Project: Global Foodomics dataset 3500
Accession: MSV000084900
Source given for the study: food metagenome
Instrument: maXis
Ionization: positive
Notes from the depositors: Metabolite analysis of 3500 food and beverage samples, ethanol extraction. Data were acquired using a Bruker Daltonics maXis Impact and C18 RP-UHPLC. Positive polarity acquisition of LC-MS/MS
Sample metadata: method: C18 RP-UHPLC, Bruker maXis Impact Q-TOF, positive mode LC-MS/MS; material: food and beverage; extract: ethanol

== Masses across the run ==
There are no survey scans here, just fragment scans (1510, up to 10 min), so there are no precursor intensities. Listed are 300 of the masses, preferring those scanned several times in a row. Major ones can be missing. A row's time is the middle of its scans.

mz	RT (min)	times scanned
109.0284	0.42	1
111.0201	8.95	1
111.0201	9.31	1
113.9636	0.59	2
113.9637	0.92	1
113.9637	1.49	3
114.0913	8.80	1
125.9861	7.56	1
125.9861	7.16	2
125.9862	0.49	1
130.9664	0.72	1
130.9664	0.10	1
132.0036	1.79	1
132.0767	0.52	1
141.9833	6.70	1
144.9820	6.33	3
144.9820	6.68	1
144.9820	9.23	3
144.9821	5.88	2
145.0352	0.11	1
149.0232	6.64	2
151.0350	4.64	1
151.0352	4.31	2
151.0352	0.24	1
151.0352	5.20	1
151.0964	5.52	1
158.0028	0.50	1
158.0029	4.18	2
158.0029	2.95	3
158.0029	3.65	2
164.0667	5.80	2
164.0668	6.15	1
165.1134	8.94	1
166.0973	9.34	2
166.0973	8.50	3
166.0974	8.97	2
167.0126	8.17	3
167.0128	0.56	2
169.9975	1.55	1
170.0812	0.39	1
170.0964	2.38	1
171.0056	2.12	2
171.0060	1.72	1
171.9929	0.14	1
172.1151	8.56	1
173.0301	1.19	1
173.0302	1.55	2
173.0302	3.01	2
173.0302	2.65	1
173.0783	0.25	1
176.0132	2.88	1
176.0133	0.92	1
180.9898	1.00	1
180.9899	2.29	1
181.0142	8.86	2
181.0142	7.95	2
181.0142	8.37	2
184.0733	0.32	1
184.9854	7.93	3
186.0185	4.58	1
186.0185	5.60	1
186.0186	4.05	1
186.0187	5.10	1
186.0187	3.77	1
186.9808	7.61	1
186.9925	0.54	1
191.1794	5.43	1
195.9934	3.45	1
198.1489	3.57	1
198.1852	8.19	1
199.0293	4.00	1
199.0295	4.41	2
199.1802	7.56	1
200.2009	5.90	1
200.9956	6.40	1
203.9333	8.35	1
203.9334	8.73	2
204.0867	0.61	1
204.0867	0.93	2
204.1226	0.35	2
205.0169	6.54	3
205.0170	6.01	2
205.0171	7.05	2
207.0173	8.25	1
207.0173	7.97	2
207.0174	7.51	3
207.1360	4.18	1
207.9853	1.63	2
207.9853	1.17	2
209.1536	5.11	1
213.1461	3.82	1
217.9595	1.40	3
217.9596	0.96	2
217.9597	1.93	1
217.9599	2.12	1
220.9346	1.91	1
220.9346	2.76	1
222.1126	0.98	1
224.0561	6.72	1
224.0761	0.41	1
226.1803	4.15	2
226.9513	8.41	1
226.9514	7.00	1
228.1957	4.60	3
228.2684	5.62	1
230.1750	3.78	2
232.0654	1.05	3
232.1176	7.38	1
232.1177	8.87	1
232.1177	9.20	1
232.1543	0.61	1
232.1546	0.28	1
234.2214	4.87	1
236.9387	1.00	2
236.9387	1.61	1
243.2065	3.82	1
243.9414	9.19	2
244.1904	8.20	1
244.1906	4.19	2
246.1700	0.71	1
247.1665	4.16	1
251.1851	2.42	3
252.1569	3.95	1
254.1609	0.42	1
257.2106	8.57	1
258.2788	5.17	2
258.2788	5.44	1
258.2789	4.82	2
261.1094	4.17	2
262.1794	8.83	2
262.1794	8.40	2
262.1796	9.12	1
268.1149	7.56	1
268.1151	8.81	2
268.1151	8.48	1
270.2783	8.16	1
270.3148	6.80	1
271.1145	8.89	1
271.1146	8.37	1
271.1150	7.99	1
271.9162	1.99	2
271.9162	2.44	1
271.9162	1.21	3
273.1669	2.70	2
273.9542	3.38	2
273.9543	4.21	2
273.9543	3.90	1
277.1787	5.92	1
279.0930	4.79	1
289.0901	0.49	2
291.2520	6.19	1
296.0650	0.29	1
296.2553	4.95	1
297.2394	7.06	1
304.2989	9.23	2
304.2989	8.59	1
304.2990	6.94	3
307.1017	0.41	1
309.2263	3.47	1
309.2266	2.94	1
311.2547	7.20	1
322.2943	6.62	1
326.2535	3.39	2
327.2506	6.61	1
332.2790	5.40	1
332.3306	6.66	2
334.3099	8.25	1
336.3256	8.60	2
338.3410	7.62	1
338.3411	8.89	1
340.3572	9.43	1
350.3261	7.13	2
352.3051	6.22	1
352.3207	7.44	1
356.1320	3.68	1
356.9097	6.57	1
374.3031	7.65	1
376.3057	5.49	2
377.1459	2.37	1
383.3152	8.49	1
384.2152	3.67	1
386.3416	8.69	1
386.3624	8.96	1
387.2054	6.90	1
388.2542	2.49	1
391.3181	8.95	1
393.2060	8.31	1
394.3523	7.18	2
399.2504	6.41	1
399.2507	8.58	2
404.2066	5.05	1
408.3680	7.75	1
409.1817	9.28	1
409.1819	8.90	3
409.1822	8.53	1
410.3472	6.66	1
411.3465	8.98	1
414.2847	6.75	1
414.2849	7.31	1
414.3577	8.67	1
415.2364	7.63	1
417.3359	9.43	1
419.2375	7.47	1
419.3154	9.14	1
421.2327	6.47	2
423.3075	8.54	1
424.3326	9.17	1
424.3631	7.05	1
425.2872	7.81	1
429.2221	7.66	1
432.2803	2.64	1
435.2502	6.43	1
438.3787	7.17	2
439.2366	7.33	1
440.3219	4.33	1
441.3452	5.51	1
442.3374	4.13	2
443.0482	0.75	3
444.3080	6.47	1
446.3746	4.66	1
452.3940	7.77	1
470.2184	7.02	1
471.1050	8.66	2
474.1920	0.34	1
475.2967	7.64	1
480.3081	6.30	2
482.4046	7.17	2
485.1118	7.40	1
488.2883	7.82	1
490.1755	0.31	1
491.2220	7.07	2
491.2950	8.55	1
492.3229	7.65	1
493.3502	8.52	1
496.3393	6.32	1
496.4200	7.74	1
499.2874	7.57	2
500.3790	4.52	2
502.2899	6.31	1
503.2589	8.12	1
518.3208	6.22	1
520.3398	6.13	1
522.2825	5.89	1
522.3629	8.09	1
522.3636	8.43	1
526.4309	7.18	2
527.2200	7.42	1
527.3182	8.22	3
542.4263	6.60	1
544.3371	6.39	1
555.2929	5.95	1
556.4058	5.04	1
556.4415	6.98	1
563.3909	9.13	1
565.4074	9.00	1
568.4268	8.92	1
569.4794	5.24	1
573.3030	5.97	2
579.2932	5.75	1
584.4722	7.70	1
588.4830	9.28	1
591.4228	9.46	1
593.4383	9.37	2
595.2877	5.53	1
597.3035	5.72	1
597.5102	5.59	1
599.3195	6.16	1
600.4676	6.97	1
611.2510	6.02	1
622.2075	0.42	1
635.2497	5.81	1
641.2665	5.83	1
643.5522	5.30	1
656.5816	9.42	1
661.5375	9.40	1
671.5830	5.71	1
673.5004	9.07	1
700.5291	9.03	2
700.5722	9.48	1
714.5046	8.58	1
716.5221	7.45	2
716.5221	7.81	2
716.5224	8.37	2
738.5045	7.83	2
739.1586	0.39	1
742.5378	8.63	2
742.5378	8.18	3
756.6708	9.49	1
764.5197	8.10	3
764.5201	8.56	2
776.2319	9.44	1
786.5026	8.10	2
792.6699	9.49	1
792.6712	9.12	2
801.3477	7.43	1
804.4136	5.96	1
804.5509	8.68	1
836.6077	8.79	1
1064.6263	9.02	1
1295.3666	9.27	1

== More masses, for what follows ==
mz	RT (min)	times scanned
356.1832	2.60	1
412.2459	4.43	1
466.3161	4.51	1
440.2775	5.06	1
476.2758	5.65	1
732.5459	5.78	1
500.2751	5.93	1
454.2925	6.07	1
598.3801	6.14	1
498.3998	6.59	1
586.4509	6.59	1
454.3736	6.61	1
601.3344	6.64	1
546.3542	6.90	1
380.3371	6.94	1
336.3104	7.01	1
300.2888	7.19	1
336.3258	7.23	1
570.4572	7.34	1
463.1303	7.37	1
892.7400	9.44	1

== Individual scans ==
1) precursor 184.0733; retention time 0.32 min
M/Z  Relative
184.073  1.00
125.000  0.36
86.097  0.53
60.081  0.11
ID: [M]+, C5H15NO4P, C[N+](C)(C)CCOP(=O)(O)O, Phosphocholine [level 2].
Annotated peaks: 60.081: C3H10N+ protonated trimethylamine; 86.097: C5H12N+ loss of H3PO4; 125.000: C2H6O4P+ loss of C3H9N; 184.073: C5H15NO4P+ (precursor)

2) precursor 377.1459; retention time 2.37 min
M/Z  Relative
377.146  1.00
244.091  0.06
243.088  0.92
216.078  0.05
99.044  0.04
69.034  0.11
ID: Neutral formula C17H20N4O6 ([M+H]+); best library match Riboflavin, SMILES Cc1cc2nc3c(=O)[nH]c(=O)nc-3n(CC(O)C(O)C(O)CO)c2cc1C.
Annotated peaks: 69.034: C4H5O+; 99.044: C5H7O2+; 243.088: C12H11N4O2+ (piece *n1c2nc(=O)[nH]c(=O)c-2nc2cc(C)c(C)cc21); 377.146: C17H21N4O6+ (precursor)

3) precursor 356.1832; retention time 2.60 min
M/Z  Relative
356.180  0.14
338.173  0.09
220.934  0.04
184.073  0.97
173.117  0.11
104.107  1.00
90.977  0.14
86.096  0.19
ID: Likely the lipid LPC 6:0 (C14H30NO7P, [M+H]+). (p = 0.73).
Annotated peaks: 86.096: C5H12N+; 104.107: C5H14NO+; 173.117: C9H17O3+; 184.073: C5H15NO4P+; 338.173: C14H29NO6P+ loss of H2O; 356.180: C14H31NO7P+ (precursor)

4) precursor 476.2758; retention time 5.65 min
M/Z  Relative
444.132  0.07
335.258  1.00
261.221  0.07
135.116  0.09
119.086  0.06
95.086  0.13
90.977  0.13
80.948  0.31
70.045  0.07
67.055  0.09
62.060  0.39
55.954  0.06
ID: [M+H]+ of LPE 18:3, C23H42NO7P (rule-based lipid annotation).
Annotated peaks: 62.060: C2H8NO+; 67.055: C5H7+; 95.086: C7H11+; 119.086: C9H11+; 135.116: C10H15+; 261.221: C18H29O+; 335.258: C21H35O3+

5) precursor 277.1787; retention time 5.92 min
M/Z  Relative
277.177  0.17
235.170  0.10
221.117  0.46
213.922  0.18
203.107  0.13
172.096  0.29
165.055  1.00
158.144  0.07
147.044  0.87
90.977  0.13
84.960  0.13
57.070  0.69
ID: [M+H]+ of C17H24O3; best candidate, uncertain: 3,5-Di-tert-butyl-4-hydroxycinnamic acid, (E)-, CC(C)(C)c1cc(C=CC(=O)O)cc(C(C)(C)C)c1O. (p = 0.70). Likely class: Cinnamic acids and derivatives.
Chance of each structure for C17H24O3 [M+H]+: 3,5-Di-tert-butyl-4-hydroxycinnamic acid, (E)-, CC(C)(C)c1cc(C=CC(=O)O)cc(C(C)(C)C)c1O 0.70; 6,8-ditert-butyl-2-hydroxy-2,3-dihydrochromen-4-one, CC(C)(C)c1cc2c(c(C(C)(C)C)c1)OC(O)CC2=O 0.04; none of these 0.26
Annotated peaks: 57.070: C4H9+; 147.044: C9H7O2+; 165.055: C9H9O3+; 203.107: C13H15O2+ loss of C4H10O; 221.117: C13H17O3+ loss of C4H8; 235.170: C15H23O2+ loss of C2H2O; 277.177: C17H25O3+ (precursor)

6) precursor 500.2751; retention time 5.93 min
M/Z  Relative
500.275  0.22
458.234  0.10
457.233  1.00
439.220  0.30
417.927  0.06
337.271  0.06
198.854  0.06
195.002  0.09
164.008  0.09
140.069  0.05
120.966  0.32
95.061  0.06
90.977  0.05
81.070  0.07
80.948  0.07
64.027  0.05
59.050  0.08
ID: A weak lead: LPE 18:2, C23H44NO7P, [M+Na]+. (p = 0.51).
Annotated peaks: 59.050: C3H7O+; 81.070: C6H9+; 140.069: C5H11NNaO2+; 164.008: C2H8NNaO4P+; 195.002: C3H9NaO6P+; 337.271: C19H38NaO3+; 439.220: C21H37NaO6P+ loss of C2H7NO; 457.233: C21H39NaO7P+ loss of C2H5N; 500.275: C23H44NNaO7P+ (precursor)

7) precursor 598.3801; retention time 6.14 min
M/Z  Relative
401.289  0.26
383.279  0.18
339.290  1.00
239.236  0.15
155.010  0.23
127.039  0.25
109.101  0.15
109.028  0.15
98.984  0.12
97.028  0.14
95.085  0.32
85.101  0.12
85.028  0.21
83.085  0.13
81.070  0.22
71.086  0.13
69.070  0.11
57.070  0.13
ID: [M+NH4]+ of C28H52O12; a weak lead is alpha,alpha'-Trehalose 6-palmitate, CCCCCCCCCCCCCCCC(=O)OCC1OC(OC2OC(CO)C(O)C(O)C2O)C(O)C(O)C1O or something close to it. (p = 0.50).
Annotated peaks: 57.070: C4H9+; 69.070: C5H9+; 71.086: C5H11+; 81.070: C6H9+; 83.085: C6H11+; 85.028: C4H5O2+; 85.101: C6H13+; 95.085: C7H11+; 97.028: C5H5O2+; 109.028: C6H5O2+; 109.101: C8H13+; 127.039: C6H7O3+; 239.236: C16H31O+; 339.290: C21H39O3+; 401.289: C22H41O6+

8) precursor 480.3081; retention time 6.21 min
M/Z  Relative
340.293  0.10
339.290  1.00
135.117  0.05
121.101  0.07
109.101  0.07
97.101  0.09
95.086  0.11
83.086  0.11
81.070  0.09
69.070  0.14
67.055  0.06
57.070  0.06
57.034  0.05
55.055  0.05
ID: lysophosphatidylethanolamine; LPE 18:1; C23H46NO7P; [M+H]+. Double-bond position and branching are not determined.
Annotated peaks: 55.055: C4H7+; 57.034: C3H5O+; 57.070: C4H9+; 67.055: C5H7+; 69.070: C5H9+; 81.070: C6H9+; 83.086: C6H11+; 95.086: C7H11+; 97.101: C7H13+; 109.101: C8H13+; 121.101: C9H13+; 135.117: C10H15+; 339.290: C21H39O3+

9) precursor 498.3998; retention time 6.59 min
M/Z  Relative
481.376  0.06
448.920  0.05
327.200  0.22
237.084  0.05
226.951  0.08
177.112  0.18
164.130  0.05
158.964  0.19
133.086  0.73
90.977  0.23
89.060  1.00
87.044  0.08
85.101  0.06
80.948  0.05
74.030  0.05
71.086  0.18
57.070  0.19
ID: [M+NH4]+ of C25H52O8; a weak lead is CCCCCCCCCCCOCCOCCOCCOCCOCCOCCOCCO or something close to it. (p = 0.68). Likely class: Organooxygen compounds.
Annotated peaks: 57.070: C4H9+; 71.086: C5H11+; 85.101: C6H13+; 87.044: C4H7O2+; 89.060: C4H9O2+; 133.086: C6H13O3+; 177.112: C8H17O4+; 327.200: C14H31O8+; 481.376: C25H53O8+ loss of NH3

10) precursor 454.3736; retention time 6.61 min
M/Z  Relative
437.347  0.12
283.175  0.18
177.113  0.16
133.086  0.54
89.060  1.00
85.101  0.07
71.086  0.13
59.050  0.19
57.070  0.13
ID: [M+NH4]+ of C23H48O7; a weak lead is CCCCCCCCCCCOCCOCCOCCOCCOCCOCCO or something close to it. (p = 0.66).
Annotated peaks: 57.070: C4H9+; 59.050: C3H7O+; 71.086: C5H11+; 85.101: C6H13+; 89.060: C4H9O2+; 133.086: C6H13O3+; 177.113: C8H17O4+; 283.175: C12H27O7+; 437.347: C23H49O7+ loss of NH3

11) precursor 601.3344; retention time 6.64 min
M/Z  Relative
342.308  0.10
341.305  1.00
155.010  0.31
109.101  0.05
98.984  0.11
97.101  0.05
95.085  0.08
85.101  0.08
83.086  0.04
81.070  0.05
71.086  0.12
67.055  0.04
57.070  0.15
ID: Likely the lipid LPI 18:0 (C27H53O12P, [M+H]+). (p = 0.73).
Annotated peaks: 57.070: C4H9+; 67.055: C5H7+; 71.086: C5H11+; 81.070: C6H9+; 83.086: C6H11+; 85.101: C6H13+; 95.085: C7H11+; 97.101: C7H13+; 98.984: H4O4P+; 109.101: C8H13+; 155.010: C3H8O5P+; 341.305: C21H41O3+

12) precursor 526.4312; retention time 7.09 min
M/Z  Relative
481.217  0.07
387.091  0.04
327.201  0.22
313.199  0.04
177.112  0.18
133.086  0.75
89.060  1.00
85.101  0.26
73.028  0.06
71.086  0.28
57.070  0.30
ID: [M+NH4]+ of C27H56O8; probably CCCCCCCCCCCCCOCCOCCOCCOCCOCCOCCOCCO or a near isomer. (p = 0.70). Likely class: Organooxygen compounds.
Annotated peaks: 57.070: C4H9+; 71.086: C5H11+; 73.028: C3H5O2+; 85.101: C6H13+; 327.201: C14H31O8+

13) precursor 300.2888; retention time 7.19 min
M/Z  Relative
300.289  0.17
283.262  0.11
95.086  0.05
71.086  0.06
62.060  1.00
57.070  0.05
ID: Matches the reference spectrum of Palmitoylethanolamide. Formula C18H37NO2, ion [M+H]+, structure CCCCCCCCCCCCCCCC(=O)NCCO. Chain, branch and double-bond positions are not determined. (Carboximidic acids and derivatives).
Annotated peaks: 57.070: C4H9+; 62.060: C2H8NO+; 71.086: C5H11+; 95.086: C7H11+; 283.262: C18H35O2+ loss of NH3; 300.289: C18H38NO2+ (precursor)

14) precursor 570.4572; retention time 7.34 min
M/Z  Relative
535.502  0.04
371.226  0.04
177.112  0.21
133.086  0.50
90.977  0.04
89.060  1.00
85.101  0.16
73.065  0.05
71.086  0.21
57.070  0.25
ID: [M+NH4]+ of C29H60O9; a weak lead is CCCCCCCCCCCCCOCCOCCOCCOCCOCCOCCOCCOCCO or something close to it. (p = 0.55). Likely class: Organooxygen compounds.
Annotated peaks: 57.070: C4H9+; 71.086: C5H11+; 73.065: C4H9O+; 85.101: C6H13+; 89.060: C4H9O2+; 133.086: C6H13O3+; 177.112: C8H17O4+; 371.226: C16H35O9+

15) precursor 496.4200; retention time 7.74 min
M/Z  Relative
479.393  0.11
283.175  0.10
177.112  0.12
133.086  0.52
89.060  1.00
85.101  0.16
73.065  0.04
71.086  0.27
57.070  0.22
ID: [M+NH4]+ of C26H54O7; a weak lead is 3,6,9,12,15,18-Hexaoxadotriacontan-1-ol, CCCCCCCCCCCCCCOCCOCCOCCOCCOCCOCCO or something close to it. (p = 0.59). Likely class: Organooxygen compounds.
Annotated peaks: 57.070: C4H9+; 71.086: C5H11+; 73.065: C4H9O+; 85.101: C6H13+; 283.175: C12H27O7+; 479.393: C26H55O7+ loss of NH3

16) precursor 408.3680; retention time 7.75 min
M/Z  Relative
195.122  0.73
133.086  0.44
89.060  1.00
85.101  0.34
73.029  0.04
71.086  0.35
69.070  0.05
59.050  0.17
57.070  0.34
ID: [M+NH4]+ of C22H46O5; a weak lead is 2-[2-[2-(2-tetradecoxyethoxy)ethoxy]ethoxy]ethanol, CCCCCCCCCCCCCCOCCOCCOCCOCCO or something close to it. (p = 0.68). Likely class: Organooxygen compounds.
Annotated peaks: 57.070: C4H9+; 59.050: C3H7O+; 69.070: C5H9+; 71.086: C5H11+; 73.029: C3H5O2+; 85.101: C6H13+; 195.122: C8H19O5+

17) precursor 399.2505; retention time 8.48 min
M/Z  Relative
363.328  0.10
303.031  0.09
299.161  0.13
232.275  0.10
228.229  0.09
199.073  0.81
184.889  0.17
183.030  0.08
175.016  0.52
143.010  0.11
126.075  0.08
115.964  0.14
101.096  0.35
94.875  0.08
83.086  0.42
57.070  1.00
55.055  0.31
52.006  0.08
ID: Likely Tri(butoxyethyl)phosphate, CCCCOCCOP(=O)(OCCOCCCC)OCCOCCCC (C18H39O7P, [M+H]+). (p = 0.87). Likely class: Organic phosphoric acids and derivatives.
Chance of each structure for C18H39O7P [M+H]+: Tri(butoxyethyl)phosphate, CCCCOCCOP(=O)(OCCOCCCC)OCCOCCCC 0.87; none of these 0.13
Annotated peaks: 55.055: C4H7+; 57.070: C4H9+ (piece *CCCC); 83.086: C6H11+; 101.096: C6H13O+ (piece *CCOCCCC); 143.010: C2H8O5P+; 175.016: C6H8O4P+; 199.073: C6H16O5P+; 299.161: C12H28O6P+ (piece *OP(=O)(OCCOCCCC)OCCOCCCC)

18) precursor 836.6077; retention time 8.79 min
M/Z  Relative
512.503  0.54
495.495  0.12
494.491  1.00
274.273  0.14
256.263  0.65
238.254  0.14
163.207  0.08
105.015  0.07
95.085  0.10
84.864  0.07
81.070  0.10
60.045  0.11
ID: Likely the lipid Hex2Cer 32:0;O2 (C44H85NO13, [M+H]+). (p = 0.70).
Annotated peaks: 60.045: C2H6NO+; 81.070: C6H9+; 95.085: C7H11+; 256.263: C16H34NO+; 274.273: C16H36NO2+; 494.491: C32H64NO2+; 512.503: C32H66NO3+

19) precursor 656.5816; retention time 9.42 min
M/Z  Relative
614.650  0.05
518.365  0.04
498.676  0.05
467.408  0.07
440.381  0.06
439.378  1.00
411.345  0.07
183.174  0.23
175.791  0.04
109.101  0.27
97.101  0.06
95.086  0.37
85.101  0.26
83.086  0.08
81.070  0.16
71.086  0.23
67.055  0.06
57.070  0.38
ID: [M+NH4]+ of TG 36:0, C39H74O6 (rule-based lipid annotation). Sum composition; the individual chains are not resolved.
Annotated peaks: 57.070: C4H9+; 67.055: C5H7+; 71.086: C5H11+; 81.070: C6H9+; 83.086: C6H11+; 85.101: C6H13+; 95.086: C7H11+; 97.101: C7H13+; 109.101: C8H13+; 183.174: C12H23O+; 411.345: C25H47O4+; 439.378: C27H51O4+; 467.408: C29H55O4+

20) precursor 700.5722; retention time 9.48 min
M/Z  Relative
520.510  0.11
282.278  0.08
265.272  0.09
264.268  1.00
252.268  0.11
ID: The fragments point to hexosylceramide: HexCer 18:1;O2/16:0, C40H77NO8, [M+H]+.
Annotated peaks: 252.268: C17H34N+; 264.268: C18H34N+; 282.278: C18H36NO+; 520.510: C34H66NO2+

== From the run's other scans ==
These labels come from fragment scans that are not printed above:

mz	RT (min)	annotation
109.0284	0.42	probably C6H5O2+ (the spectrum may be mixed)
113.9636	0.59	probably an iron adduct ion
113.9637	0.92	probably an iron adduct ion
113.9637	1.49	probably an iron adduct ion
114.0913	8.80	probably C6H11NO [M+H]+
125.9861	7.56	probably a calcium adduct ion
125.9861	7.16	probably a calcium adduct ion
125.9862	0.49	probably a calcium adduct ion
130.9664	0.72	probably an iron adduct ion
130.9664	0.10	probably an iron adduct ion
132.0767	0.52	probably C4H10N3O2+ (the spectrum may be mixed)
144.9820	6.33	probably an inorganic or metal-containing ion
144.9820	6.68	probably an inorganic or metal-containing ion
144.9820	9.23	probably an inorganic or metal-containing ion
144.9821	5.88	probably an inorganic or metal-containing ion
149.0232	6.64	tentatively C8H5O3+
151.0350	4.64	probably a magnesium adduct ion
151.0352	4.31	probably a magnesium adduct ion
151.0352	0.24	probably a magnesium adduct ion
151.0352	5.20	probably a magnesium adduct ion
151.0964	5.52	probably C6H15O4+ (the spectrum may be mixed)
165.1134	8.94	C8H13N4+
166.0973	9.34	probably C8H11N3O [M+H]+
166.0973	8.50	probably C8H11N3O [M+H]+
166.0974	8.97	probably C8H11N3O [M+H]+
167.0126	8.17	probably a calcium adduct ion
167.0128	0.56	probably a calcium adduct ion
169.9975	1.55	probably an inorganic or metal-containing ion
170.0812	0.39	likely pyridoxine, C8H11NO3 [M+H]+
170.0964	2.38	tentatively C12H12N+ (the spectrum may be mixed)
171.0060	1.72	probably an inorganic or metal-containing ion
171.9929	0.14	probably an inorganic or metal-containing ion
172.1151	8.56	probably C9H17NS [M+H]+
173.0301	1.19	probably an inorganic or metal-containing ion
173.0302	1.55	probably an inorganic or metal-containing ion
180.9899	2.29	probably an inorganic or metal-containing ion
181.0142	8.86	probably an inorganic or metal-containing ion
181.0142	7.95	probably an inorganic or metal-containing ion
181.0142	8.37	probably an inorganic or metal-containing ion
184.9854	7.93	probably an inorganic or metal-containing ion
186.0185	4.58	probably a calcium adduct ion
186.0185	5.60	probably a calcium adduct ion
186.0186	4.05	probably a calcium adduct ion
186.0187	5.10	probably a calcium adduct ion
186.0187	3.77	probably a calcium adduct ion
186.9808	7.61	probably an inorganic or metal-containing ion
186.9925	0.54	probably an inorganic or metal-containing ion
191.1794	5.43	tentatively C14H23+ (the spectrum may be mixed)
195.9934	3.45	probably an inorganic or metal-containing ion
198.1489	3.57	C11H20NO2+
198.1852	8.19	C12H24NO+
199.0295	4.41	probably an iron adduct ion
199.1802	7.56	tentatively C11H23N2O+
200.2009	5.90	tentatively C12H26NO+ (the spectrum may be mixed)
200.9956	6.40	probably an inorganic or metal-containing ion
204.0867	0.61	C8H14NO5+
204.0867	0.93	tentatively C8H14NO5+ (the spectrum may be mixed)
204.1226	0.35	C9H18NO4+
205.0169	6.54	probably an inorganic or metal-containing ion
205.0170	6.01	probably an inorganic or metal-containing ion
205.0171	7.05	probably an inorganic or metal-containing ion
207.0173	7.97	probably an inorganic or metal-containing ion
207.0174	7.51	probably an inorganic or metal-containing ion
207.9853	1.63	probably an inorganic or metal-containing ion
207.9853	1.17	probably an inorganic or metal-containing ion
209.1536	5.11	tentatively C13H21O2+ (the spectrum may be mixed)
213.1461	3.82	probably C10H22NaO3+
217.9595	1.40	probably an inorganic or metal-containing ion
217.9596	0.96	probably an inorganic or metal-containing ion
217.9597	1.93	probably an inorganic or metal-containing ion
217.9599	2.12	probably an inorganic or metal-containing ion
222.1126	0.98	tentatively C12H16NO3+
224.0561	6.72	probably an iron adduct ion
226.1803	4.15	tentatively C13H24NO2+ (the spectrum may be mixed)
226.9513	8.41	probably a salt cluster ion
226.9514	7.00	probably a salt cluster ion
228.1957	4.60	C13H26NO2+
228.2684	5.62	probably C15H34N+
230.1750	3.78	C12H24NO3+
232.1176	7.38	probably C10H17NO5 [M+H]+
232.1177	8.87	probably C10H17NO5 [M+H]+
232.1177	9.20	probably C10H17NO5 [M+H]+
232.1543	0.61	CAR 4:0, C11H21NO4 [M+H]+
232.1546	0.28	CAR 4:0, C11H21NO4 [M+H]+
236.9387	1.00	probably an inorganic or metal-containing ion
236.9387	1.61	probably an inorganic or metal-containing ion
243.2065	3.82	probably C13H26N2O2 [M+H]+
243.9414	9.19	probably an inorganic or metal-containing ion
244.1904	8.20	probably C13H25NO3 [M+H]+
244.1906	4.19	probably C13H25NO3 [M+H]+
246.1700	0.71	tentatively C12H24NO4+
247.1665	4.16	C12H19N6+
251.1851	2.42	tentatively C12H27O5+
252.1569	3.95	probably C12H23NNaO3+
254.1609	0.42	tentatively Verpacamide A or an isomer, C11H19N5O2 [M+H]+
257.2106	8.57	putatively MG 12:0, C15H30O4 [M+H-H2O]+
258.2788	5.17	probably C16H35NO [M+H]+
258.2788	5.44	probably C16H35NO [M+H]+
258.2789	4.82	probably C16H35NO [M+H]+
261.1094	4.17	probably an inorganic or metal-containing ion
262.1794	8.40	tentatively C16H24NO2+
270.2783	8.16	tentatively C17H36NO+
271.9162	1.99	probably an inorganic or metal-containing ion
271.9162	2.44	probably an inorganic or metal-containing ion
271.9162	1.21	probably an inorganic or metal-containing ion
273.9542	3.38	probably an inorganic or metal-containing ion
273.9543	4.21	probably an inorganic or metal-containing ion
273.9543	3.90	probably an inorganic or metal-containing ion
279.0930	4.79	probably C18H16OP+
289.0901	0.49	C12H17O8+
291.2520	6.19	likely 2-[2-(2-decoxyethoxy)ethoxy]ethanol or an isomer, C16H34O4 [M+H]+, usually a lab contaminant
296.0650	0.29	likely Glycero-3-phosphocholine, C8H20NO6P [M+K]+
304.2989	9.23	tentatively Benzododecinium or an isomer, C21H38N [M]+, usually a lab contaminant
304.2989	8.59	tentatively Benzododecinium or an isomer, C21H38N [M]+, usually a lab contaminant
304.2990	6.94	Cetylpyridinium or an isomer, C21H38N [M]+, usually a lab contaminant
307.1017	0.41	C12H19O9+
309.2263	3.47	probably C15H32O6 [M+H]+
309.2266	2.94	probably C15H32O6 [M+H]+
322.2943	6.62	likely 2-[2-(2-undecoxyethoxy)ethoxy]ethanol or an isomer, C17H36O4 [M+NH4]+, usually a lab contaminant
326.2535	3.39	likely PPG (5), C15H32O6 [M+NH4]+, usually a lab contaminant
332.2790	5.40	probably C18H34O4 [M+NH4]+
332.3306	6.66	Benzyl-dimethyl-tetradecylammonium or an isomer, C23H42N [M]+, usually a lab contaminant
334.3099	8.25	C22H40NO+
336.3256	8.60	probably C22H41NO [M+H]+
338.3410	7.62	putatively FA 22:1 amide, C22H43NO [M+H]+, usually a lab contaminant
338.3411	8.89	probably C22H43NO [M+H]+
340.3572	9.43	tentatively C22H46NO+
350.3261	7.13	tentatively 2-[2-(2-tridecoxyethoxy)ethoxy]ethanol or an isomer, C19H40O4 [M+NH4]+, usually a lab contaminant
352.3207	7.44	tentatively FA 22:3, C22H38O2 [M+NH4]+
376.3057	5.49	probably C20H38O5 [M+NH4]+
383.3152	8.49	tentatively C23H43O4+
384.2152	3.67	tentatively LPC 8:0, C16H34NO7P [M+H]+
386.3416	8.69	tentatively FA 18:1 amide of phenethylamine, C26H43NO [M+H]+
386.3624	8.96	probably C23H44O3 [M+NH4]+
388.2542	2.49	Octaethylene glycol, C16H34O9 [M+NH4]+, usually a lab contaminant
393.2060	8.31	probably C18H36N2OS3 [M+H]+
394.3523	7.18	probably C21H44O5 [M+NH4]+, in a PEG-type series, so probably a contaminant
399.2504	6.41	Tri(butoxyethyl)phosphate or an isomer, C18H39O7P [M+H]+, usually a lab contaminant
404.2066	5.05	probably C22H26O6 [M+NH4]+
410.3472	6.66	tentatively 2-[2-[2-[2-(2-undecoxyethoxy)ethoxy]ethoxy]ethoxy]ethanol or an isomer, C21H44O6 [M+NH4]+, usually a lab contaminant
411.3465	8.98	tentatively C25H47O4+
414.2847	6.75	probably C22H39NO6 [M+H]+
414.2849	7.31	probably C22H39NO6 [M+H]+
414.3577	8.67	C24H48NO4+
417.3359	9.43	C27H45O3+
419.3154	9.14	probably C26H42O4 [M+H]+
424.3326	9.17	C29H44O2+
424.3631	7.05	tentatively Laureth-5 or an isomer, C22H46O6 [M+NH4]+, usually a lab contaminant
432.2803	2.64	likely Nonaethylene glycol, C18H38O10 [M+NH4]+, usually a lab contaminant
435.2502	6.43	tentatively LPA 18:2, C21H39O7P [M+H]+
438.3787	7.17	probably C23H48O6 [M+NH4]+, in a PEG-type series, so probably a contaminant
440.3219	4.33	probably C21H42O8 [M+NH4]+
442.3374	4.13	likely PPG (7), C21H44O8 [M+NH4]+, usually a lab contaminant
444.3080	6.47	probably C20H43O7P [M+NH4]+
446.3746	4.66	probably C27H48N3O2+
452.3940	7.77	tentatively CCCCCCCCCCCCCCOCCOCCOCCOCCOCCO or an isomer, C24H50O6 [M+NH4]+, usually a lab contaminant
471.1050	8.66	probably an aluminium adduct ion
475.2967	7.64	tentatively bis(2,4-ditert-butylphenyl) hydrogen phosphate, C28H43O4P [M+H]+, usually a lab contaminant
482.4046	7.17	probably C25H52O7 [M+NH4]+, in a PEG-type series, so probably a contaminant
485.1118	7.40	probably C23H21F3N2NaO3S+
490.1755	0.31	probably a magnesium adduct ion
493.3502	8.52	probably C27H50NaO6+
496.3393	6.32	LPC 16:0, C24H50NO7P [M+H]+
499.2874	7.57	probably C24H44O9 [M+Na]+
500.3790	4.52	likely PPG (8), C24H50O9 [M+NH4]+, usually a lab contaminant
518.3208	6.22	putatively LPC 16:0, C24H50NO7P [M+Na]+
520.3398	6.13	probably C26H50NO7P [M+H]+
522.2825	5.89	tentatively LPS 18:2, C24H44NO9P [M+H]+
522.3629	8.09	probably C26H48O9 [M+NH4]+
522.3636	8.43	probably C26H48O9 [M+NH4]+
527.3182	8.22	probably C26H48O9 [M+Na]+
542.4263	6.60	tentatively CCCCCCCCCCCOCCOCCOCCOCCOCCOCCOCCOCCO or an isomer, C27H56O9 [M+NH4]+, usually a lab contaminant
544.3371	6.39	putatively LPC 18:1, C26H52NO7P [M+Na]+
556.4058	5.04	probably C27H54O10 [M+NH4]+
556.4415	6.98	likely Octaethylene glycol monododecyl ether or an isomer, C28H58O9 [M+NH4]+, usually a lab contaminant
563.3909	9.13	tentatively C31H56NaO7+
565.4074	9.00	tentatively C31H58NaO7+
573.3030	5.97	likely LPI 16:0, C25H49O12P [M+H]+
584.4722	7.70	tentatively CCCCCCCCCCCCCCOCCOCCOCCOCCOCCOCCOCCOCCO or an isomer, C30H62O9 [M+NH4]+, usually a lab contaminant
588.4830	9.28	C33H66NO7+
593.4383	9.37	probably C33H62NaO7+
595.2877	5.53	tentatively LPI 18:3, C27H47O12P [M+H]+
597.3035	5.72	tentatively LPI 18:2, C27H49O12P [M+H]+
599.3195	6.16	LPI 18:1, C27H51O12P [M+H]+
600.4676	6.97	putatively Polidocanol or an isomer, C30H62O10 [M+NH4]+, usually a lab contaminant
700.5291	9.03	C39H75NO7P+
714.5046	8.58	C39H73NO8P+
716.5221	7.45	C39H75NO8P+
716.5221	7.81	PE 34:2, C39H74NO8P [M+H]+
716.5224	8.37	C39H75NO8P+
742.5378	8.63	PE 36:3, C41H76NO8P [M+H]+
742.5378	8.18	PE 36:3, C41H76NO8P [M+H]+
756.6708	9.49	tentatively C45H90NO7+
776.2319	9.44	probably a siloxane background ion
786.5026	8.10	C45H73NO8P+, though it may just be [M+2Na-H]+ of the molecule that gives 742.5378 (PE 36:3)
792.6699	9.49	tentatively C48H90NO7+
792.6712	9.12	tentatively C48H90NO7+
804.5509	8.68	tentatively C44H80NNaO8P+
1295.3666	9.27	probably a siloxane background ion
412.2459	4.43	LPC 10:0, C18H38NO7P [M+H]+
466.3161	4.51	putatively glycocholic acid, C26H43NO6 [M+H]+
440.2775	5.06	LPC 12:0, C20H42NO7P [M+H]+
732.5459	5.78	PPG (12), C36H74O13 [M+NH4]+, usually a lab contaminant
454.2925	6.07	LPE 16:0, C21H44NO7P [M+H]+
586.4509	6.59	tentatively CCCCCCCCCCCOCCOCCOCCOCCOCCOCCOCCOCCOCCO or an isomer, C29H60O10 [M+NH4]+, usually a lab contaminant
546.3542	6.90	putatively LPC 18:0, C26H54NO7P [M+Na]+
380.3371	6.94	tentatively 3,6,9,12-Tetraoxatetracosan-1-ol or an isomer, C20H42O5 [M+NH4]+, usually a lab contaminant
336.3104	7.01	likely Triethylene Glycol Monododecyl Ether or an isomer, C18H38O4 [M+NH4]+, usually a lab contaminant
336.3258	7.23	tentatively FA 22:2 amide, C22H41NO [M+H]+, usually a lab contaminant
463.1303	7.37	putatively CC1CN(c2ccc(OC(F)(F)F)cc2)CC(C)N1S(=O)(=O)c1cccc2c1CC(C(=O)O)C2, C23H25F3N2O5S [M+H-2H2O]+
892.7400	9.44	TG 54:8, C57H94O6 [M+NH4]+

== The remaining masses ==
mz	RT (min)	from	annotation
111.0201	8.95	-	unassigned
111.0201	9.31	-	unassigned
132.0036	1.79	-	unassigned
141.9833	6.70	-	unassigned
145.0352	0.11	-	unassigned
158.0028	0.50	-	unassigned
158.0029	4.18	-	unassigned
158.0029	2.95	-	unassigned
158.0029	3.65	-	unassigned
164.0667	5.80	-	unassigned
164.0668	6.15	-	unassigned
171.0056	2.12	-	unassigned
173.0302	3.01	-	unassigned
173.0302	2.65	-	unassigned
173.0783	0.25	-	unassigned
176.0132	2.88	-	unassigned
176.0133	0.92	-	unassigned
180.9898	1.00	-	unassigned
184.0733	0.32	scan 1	putatively Phosphocholine, C5H15NO4P [M]+
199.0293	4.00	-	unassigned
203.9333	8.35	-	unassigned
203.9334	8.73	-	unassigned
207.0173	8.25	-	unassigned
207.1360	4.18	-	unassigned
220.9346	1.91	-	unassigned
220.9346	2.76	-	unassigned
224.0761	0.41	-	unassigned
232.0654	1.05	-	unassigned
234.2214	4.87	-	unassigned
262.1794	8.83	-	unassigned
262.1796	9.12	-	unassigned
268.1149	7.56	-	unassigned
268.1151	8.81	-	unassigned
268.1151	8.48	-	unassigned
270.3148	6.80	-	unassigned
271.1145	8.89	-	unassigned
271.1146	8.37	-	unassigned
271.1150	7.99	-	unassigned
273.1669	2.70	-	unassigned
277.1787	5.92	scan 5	tentatively 3,5-Di-tert-butyl-4-hydroxycinnamic acid, (E)-, C17H24O3 [M+H]+, usually a lab contaminant
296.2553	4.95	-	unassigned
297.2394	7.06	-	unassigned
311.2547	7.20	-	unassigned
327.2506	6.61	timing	probably [M+Na]+ of the molecule that gives 322.2943 (likely 2-[2-(2-undecoxyethoxy)ethoxy]ethanol or an isomer), usually a lab contaminant
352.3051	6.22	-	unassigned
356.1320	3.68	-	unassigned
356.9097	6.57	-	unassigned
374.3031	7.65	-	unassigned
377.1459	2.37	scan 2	putatively Riboflavin, C17H20N4O6 [M+H]+
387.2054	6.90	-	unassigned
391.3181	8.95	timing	probably [M+Na]+ of the molecule that gives 386.3624 (C23H44O3)
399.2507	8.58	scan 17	likely Tri(butoxyethyl)phosphate, C18H39O7P [M+H]+, usually a lab contaminant
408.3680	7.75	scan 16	tentatively 2-[2-[2-(2-tetradecoxyethoxy)ethoxy]ethoxy]ethanol or an isomer, C22H46O5 [M+NH4]+, usually a lab contaminant
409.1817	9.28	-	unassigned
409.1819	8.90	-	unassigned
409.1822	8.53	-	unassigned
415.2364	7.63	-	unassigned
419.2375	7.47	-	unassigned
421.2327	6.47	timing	probably [M+Na]+ of the molecule that gives 399.2504 (Tri(butoxyethyl)phosphate or an isomer), usually a lab contaminant
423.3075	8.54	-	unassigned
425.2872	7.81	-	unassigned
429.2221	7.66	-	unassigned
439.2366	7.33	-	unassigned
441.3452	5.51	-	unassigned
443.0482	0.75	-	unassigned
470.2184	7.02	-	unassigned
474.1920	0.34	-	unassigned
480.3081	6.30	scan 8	LPE 18:1, C23H46NO7P [M+H]+
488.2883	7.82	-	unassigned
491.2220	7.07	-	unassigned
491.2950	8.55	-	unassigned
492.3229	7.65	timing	probably [M+NH4]+ of the molecule that gives 475.2967 (C28H43O4P), usually a lab contaminant
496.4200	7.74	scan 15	tentatively 3,6,9,12,15,18-Hexaoxadotriacontan-1-ol or an isomer, C26H54O7 [M+NH4]+, usually a lab contaminant
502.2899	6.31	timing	probably [M+Na]+ of the molecule that gives 480.3081 (LPE 18:1)
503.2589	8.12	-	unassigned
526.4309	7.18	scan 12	likely CCCCCCCCCCCCCOCCOCCOCCOCCOCCOCCOCCO or an isomer, C27H56O8 [M+NH4]+, usually a lab contaminant
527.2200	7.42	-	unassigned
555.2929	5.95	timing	probably [M+H-H2O]+ of the molecule that gives 573.3030 (likely LPI 16:0)
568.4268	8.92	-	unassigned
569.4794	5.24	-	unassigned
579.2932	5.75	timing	probably [M+H-H2O]+ of the molecule that gives 597.3035 (tentatively LPI 18:2)
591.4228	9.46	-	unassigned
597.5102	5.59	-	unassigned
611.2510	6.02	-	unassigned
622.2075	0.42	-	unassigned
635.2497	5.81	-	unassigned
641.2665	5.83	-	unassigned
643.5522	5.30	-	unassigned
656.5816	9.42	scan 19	TG 36:0, C39H74O6 [M+NH4]+
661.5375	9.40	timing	probably [M+Na]+ of the molecule that gives 656.5816 (TG 36:0)
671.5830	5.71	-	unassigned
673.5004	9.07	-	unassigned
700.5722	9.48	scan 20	HexCer 18:1;O2/16:0, C40H77NO8 [M+H]+
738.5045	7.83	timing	probably [M+Na]+ of the molecule that gives 716.5221 (PE 34:2)
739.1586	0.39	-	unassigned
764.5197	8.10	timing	probably [M+Na]+ of the molecule that gives 742.5378 (PE 36:3)
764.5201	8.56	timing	probably [M+Na]+ of the molecule that gives 742.5378 (PE 36:3)
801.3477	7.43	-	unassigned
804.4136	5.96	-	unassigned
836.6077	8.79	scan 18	likely Hex2Cer 32:0;O2, C44H85NO13 [M+H]+
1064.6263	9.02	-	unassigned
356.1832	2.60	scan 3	likely LPC 6:0, C14H30NO7P [M+H]+
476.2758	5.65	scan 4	LPE 18:3, C23H42NO7P [M+H]+
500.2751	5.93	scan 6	tentatively LPE 18:2, C23H44NO7P [M+Na]+
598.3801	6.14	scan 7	tentatively alpha,alpha'-Trehalose 6-palmitate or an isomer, C28H52O12 [M+NH4]+
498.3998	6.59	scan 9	tentatively CCCCCCCCCCCOCCOCCOCCOCCOCCOCCOCCO or an isomer, C25H52O8 [M+NH4]+, usually a lab contaminant
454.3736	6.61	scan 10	tentatively CCCCCCCCCCCOCCOCCOCCOCCOCCOCCO or an isomer, C23H48O7 [M+NH4]+, usually a lab contaminant
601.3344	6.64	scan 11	likely LPI 18:0, C27H53O12P [M+H]+
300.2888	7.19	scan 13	putatively Palmitoylethanolamide or an isomer, C18H37NO2 [M+H]+
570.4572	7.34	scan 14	tentatively CCCCCCCCCCCCCOCCOCCOCCOCCOCCOCCOCCOCCO or an isomer, C29H60O9 [M+NH4]+, usually a lab contaminant

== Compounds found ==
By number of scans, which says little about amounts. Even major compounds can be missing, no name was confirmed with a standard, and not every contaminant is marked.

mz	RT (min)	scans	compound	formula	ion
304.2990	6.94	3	Cetylpyridinium or an isomer, usually a lab contaminant	C21H38N	[M]+
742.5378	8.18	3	PE 36:3	C41H76NO8P	[M+H]+
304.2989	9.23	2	tentatively Benzododecinium or an isomer, usually a lab contaminant	C21H38N	[M]+
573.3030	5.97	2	likely LPI 16:0	C25H49O12P	[M+H]+
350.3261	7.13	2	tentatively 2-[2-(2-tridecoxyethoxy)ethoxy]ethanol or an isomer, usually a lab contaminant	C19H40O4	[M+NH4]+
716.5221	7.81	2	PE 34:2	C39H74NO8P	[M+H]+
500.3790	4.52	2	likely PPG (8), usually a lab contaminant	C24H50O9	[M+NH4]+
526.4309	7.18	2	likely CCCCCCCCCCCCCOCCOCCOCCOCCOCCOCCOCCO or an isomer, usually a lab contaminant	C27H56O8	[M+NH4]+
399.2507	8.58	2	likely Tri(butoxyethyl)phosphate, usually a lab contaminant	C18H39O7P	[M+H]+
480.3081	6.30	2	LPE 18:1	C23H46NO7P	[M+H]+
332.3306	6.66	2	Benzyl-dimethyl-tetradecylammonium or an isomer, usually a lab contaminant	C23H42N	[M]+
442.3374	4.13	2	likely PPG (7), usually a lab contaminant	C21H44O8	[M+NH4]+
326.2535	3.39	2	likely PPG (5), usually a lab contaminant	C15H32O6	[M+NH4]+
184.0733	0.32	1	putatively Phosphocholine	C5H15NO4P	[M]+
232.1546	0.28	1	CAR 4:0	C11H21NO4	[M+H]+
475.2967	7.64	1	tentatively bis(2,4-ditert-butylphenyl) hydrogen phosphate, usually a lab contaminant	C28H43O4P	[M+H]+
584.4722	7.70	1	tentatively CCCCCCCCCCCCCCOCCOCCOCCOCCOCCOCCOCCOCCO or an isomer, usually a lab contaminant	C30H62O9	[M+NH4]+
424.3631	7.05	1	tentatively Laureth-5 or an isomer, usually a lab contaminant	C22H46O6	[M+NH4]+
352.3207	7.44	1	tentatively FA 22:3	C22H38O2	[M+NH4]+
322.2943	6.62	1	likely 2-[2-(2-undecoxyethoxy)ethoxy]ethanol or an isomer, usually a lab contaminant	C17H36O4	[M+NH4]+
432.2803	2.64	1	likely Nonaethylene glycol, usually a lab contaminant	C18H38O10	[M+NH4]+
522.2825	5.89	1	tentatively LPS 18:2	C24H44NO9P	[M+H]+
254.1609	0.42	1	tentatively Verpacamide A or an isomer	C11H19N5O2	[M+H]+
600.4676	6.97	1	putatively Polidocanol or an isomer, usually a lab contaminant	C30H62O10	[M+NH4]+
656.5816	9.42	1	TG 36:0	C39H74O6	[M+NH4]+
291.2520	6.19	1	likely 2-[2-(2-decoxyethoxy)ethoxy]ethanol or an isomer, usually a lab contaminant	C16H34O4	[M+H]+
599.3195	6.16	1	LPI 18:1	C27H51O12P	[M+H]+
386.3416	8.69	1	tentatively FA 18:1 amide of phenethylamine	C26H43NO	[M+H]+
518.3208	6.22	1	putatively LPC 16:0	C24H50NO7P	[M+Na]+
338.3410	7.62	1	putatively FA 22:1 amide, usually a lab contaminant	C22H43NO	[M+H]+
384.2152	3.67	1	tentatively LPC 8:0	C16H34NO7P	[M+H]+
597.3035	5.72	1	tentatively LPI 18:2	C27H49O12P	[M+H]+
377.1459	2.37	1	putatively Riboflavin	C17H20N4O6	[M+H]+
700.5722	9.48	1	HexCer 18:1;O2/16:0	C40H77NO8	[M+H]+
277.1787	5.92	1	tentatively 3,5-Di-tert-butyl-4-hydroxycinnamic acid, (E)-, usually a lab contaminant	C17H24O3	[M+H]+
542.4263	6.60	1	tentatively CCCCCCCCCCCOCCOCCOCCOCCOCCOCCOCCOCCO or an isomer, usually a lab contaminant	C27H56O9	[M+NH4]+
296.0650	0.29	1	likely Glycero-3-phosphocholine	C8H20NO6P	[M+K]+
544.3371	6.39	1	putatively LPC 18:1	C26H52NO7P	[M+Na]+
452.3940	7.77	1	tentatively CCCCCCCCCCCCCCOCCOCCOCCOCCOCCO or an isomer, usually a lab contaminant	C24H50O6	[M+NH4]+
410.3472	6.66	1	tentatively 2-[2-[2-[2-(2-undecoxyethoxy)ethoxy]ethoxy]ethoxy]ethanol or an isomer, usually a lab contaminant	C21H44O6	[M+NH4]+
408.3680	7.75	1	tentatively 2-[2-[2-(2-tetradecoxyethoxy)ethoxy]ethoxy]ethanol or an isomer, usually a lab contaminant	C22H46O5	[M+NH4]+
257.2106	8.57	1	putatively MG 12:0	C15H30O4	[M+H-H2O]+
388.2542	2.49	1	Octaethylene glycol, usually a lab contaminant	C16H34O9	[M+NH4]+
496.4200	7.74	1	tentatively 3,6,9,12,15,18-Hexaoxadotriacontan-1-ol or an isomer, usually a lab contaminant	C26H54O7	[M+NH4]+
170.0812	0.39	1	likely pyridoxine	C8H11NO3	[M+H]+
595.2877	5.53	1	tentatively LPI 18:3	C27H47O12P	[M+H]+
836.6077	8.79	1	likely Hex2Cer 32:0;O2	C44H85NO13	[M+H]+
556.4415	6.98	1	likely Octaethylene glycol monododecyl ether or an isomer, usually a lab contaminant	C28H58O9	[M+NH4]+
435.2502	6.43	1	tentatively LPA 18:2	C21H39O7P	[M+H]+
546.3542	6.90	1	putatively LPC 18:0	C26H54NO7P	[M+Na]+
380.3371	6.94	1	tentatively 3,6,9,12-Tetraoxatetracosan-1-ol or an isomer, usually a lab contaminant	C20H42O5	[M+NH4]+
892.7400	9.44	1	TG 54:8	C57H94O6	[M+NH4]+
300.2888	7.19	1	putatively Palmitoylethanolamide or an isomer	C18H37NO2	[M+H]+
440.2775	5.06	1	LPC 12:0	C20H42NO7P	[M+H]+
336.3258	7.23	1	tentatively FA 22:2 amide, usually a lab contaminant	C22H41NO	[M+H]+
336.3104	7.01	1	likely Triethylene Glycol Monododecyl Ether or an isomer, usually a lab contaminant	C18H38O4	[M+NH4]+
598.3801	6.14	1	tentatively alpha,alpha'-Trehalose 6-palmitate or an isomer	C28H52O12	[M+NH4]+
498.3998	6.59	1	tentatively CCCCCCCCCCCOCCOCCOCCOCCOCCOCCOCCO or an isomer, usually a lab contaminant	C25H52O8	[M+NH4]+
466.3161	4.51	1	putatively glycocholic acid	C26H43NO6	[M+H]+
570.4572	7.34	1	tentatively CCCCCCCCCCCCCOCCOCCOCCOCCOCCOCCOCCOCCO or an isomer, usually a lab contaminant	C29H60O9	[M+NH4]+
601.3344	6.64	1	likely LPI 18:0	C27H53O12P	[M+H]+
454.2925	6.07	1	LPE 16:0	C21H44NO7P	[M+H]+
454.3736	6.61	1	tentatively CCCCCCCCCCCOCCOCCOCCOCCOCCOCCO or an isomer, usually a lab contaminant	C23H48O7	[M+NH4]+
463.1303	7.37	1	putatively CC1CN(c2ccc(OC(F)(F)F)cc2)CC(C)N1S(=O)(=O)c1cccc2c1CC(C(=O)O)C2	C23H25F3N2O5S	[M+H-2H2O]+
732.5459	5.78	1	PPG (12), usually a lab contaminant	C36H74O13	[M+NH4]+
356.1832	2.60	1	likely LPC 6:0	C14H30NO7P	[M+H]+
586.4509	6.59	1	tentatively CCCCCCCCCCCOCCOCCOCCOCCOCCOCCOCCOCCOCCO or an isomer, usually a lab contaminant	C29H60O10	[M+NH4]+
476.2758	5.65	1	LPE 18:3	C23H42NO7P	[M+H]+
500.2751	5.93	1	tentatively LPE 18:2	C23H44NO7P	[M+Na]+
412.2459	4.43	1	LPC 10:0	C18H38NO7P	[M+H]+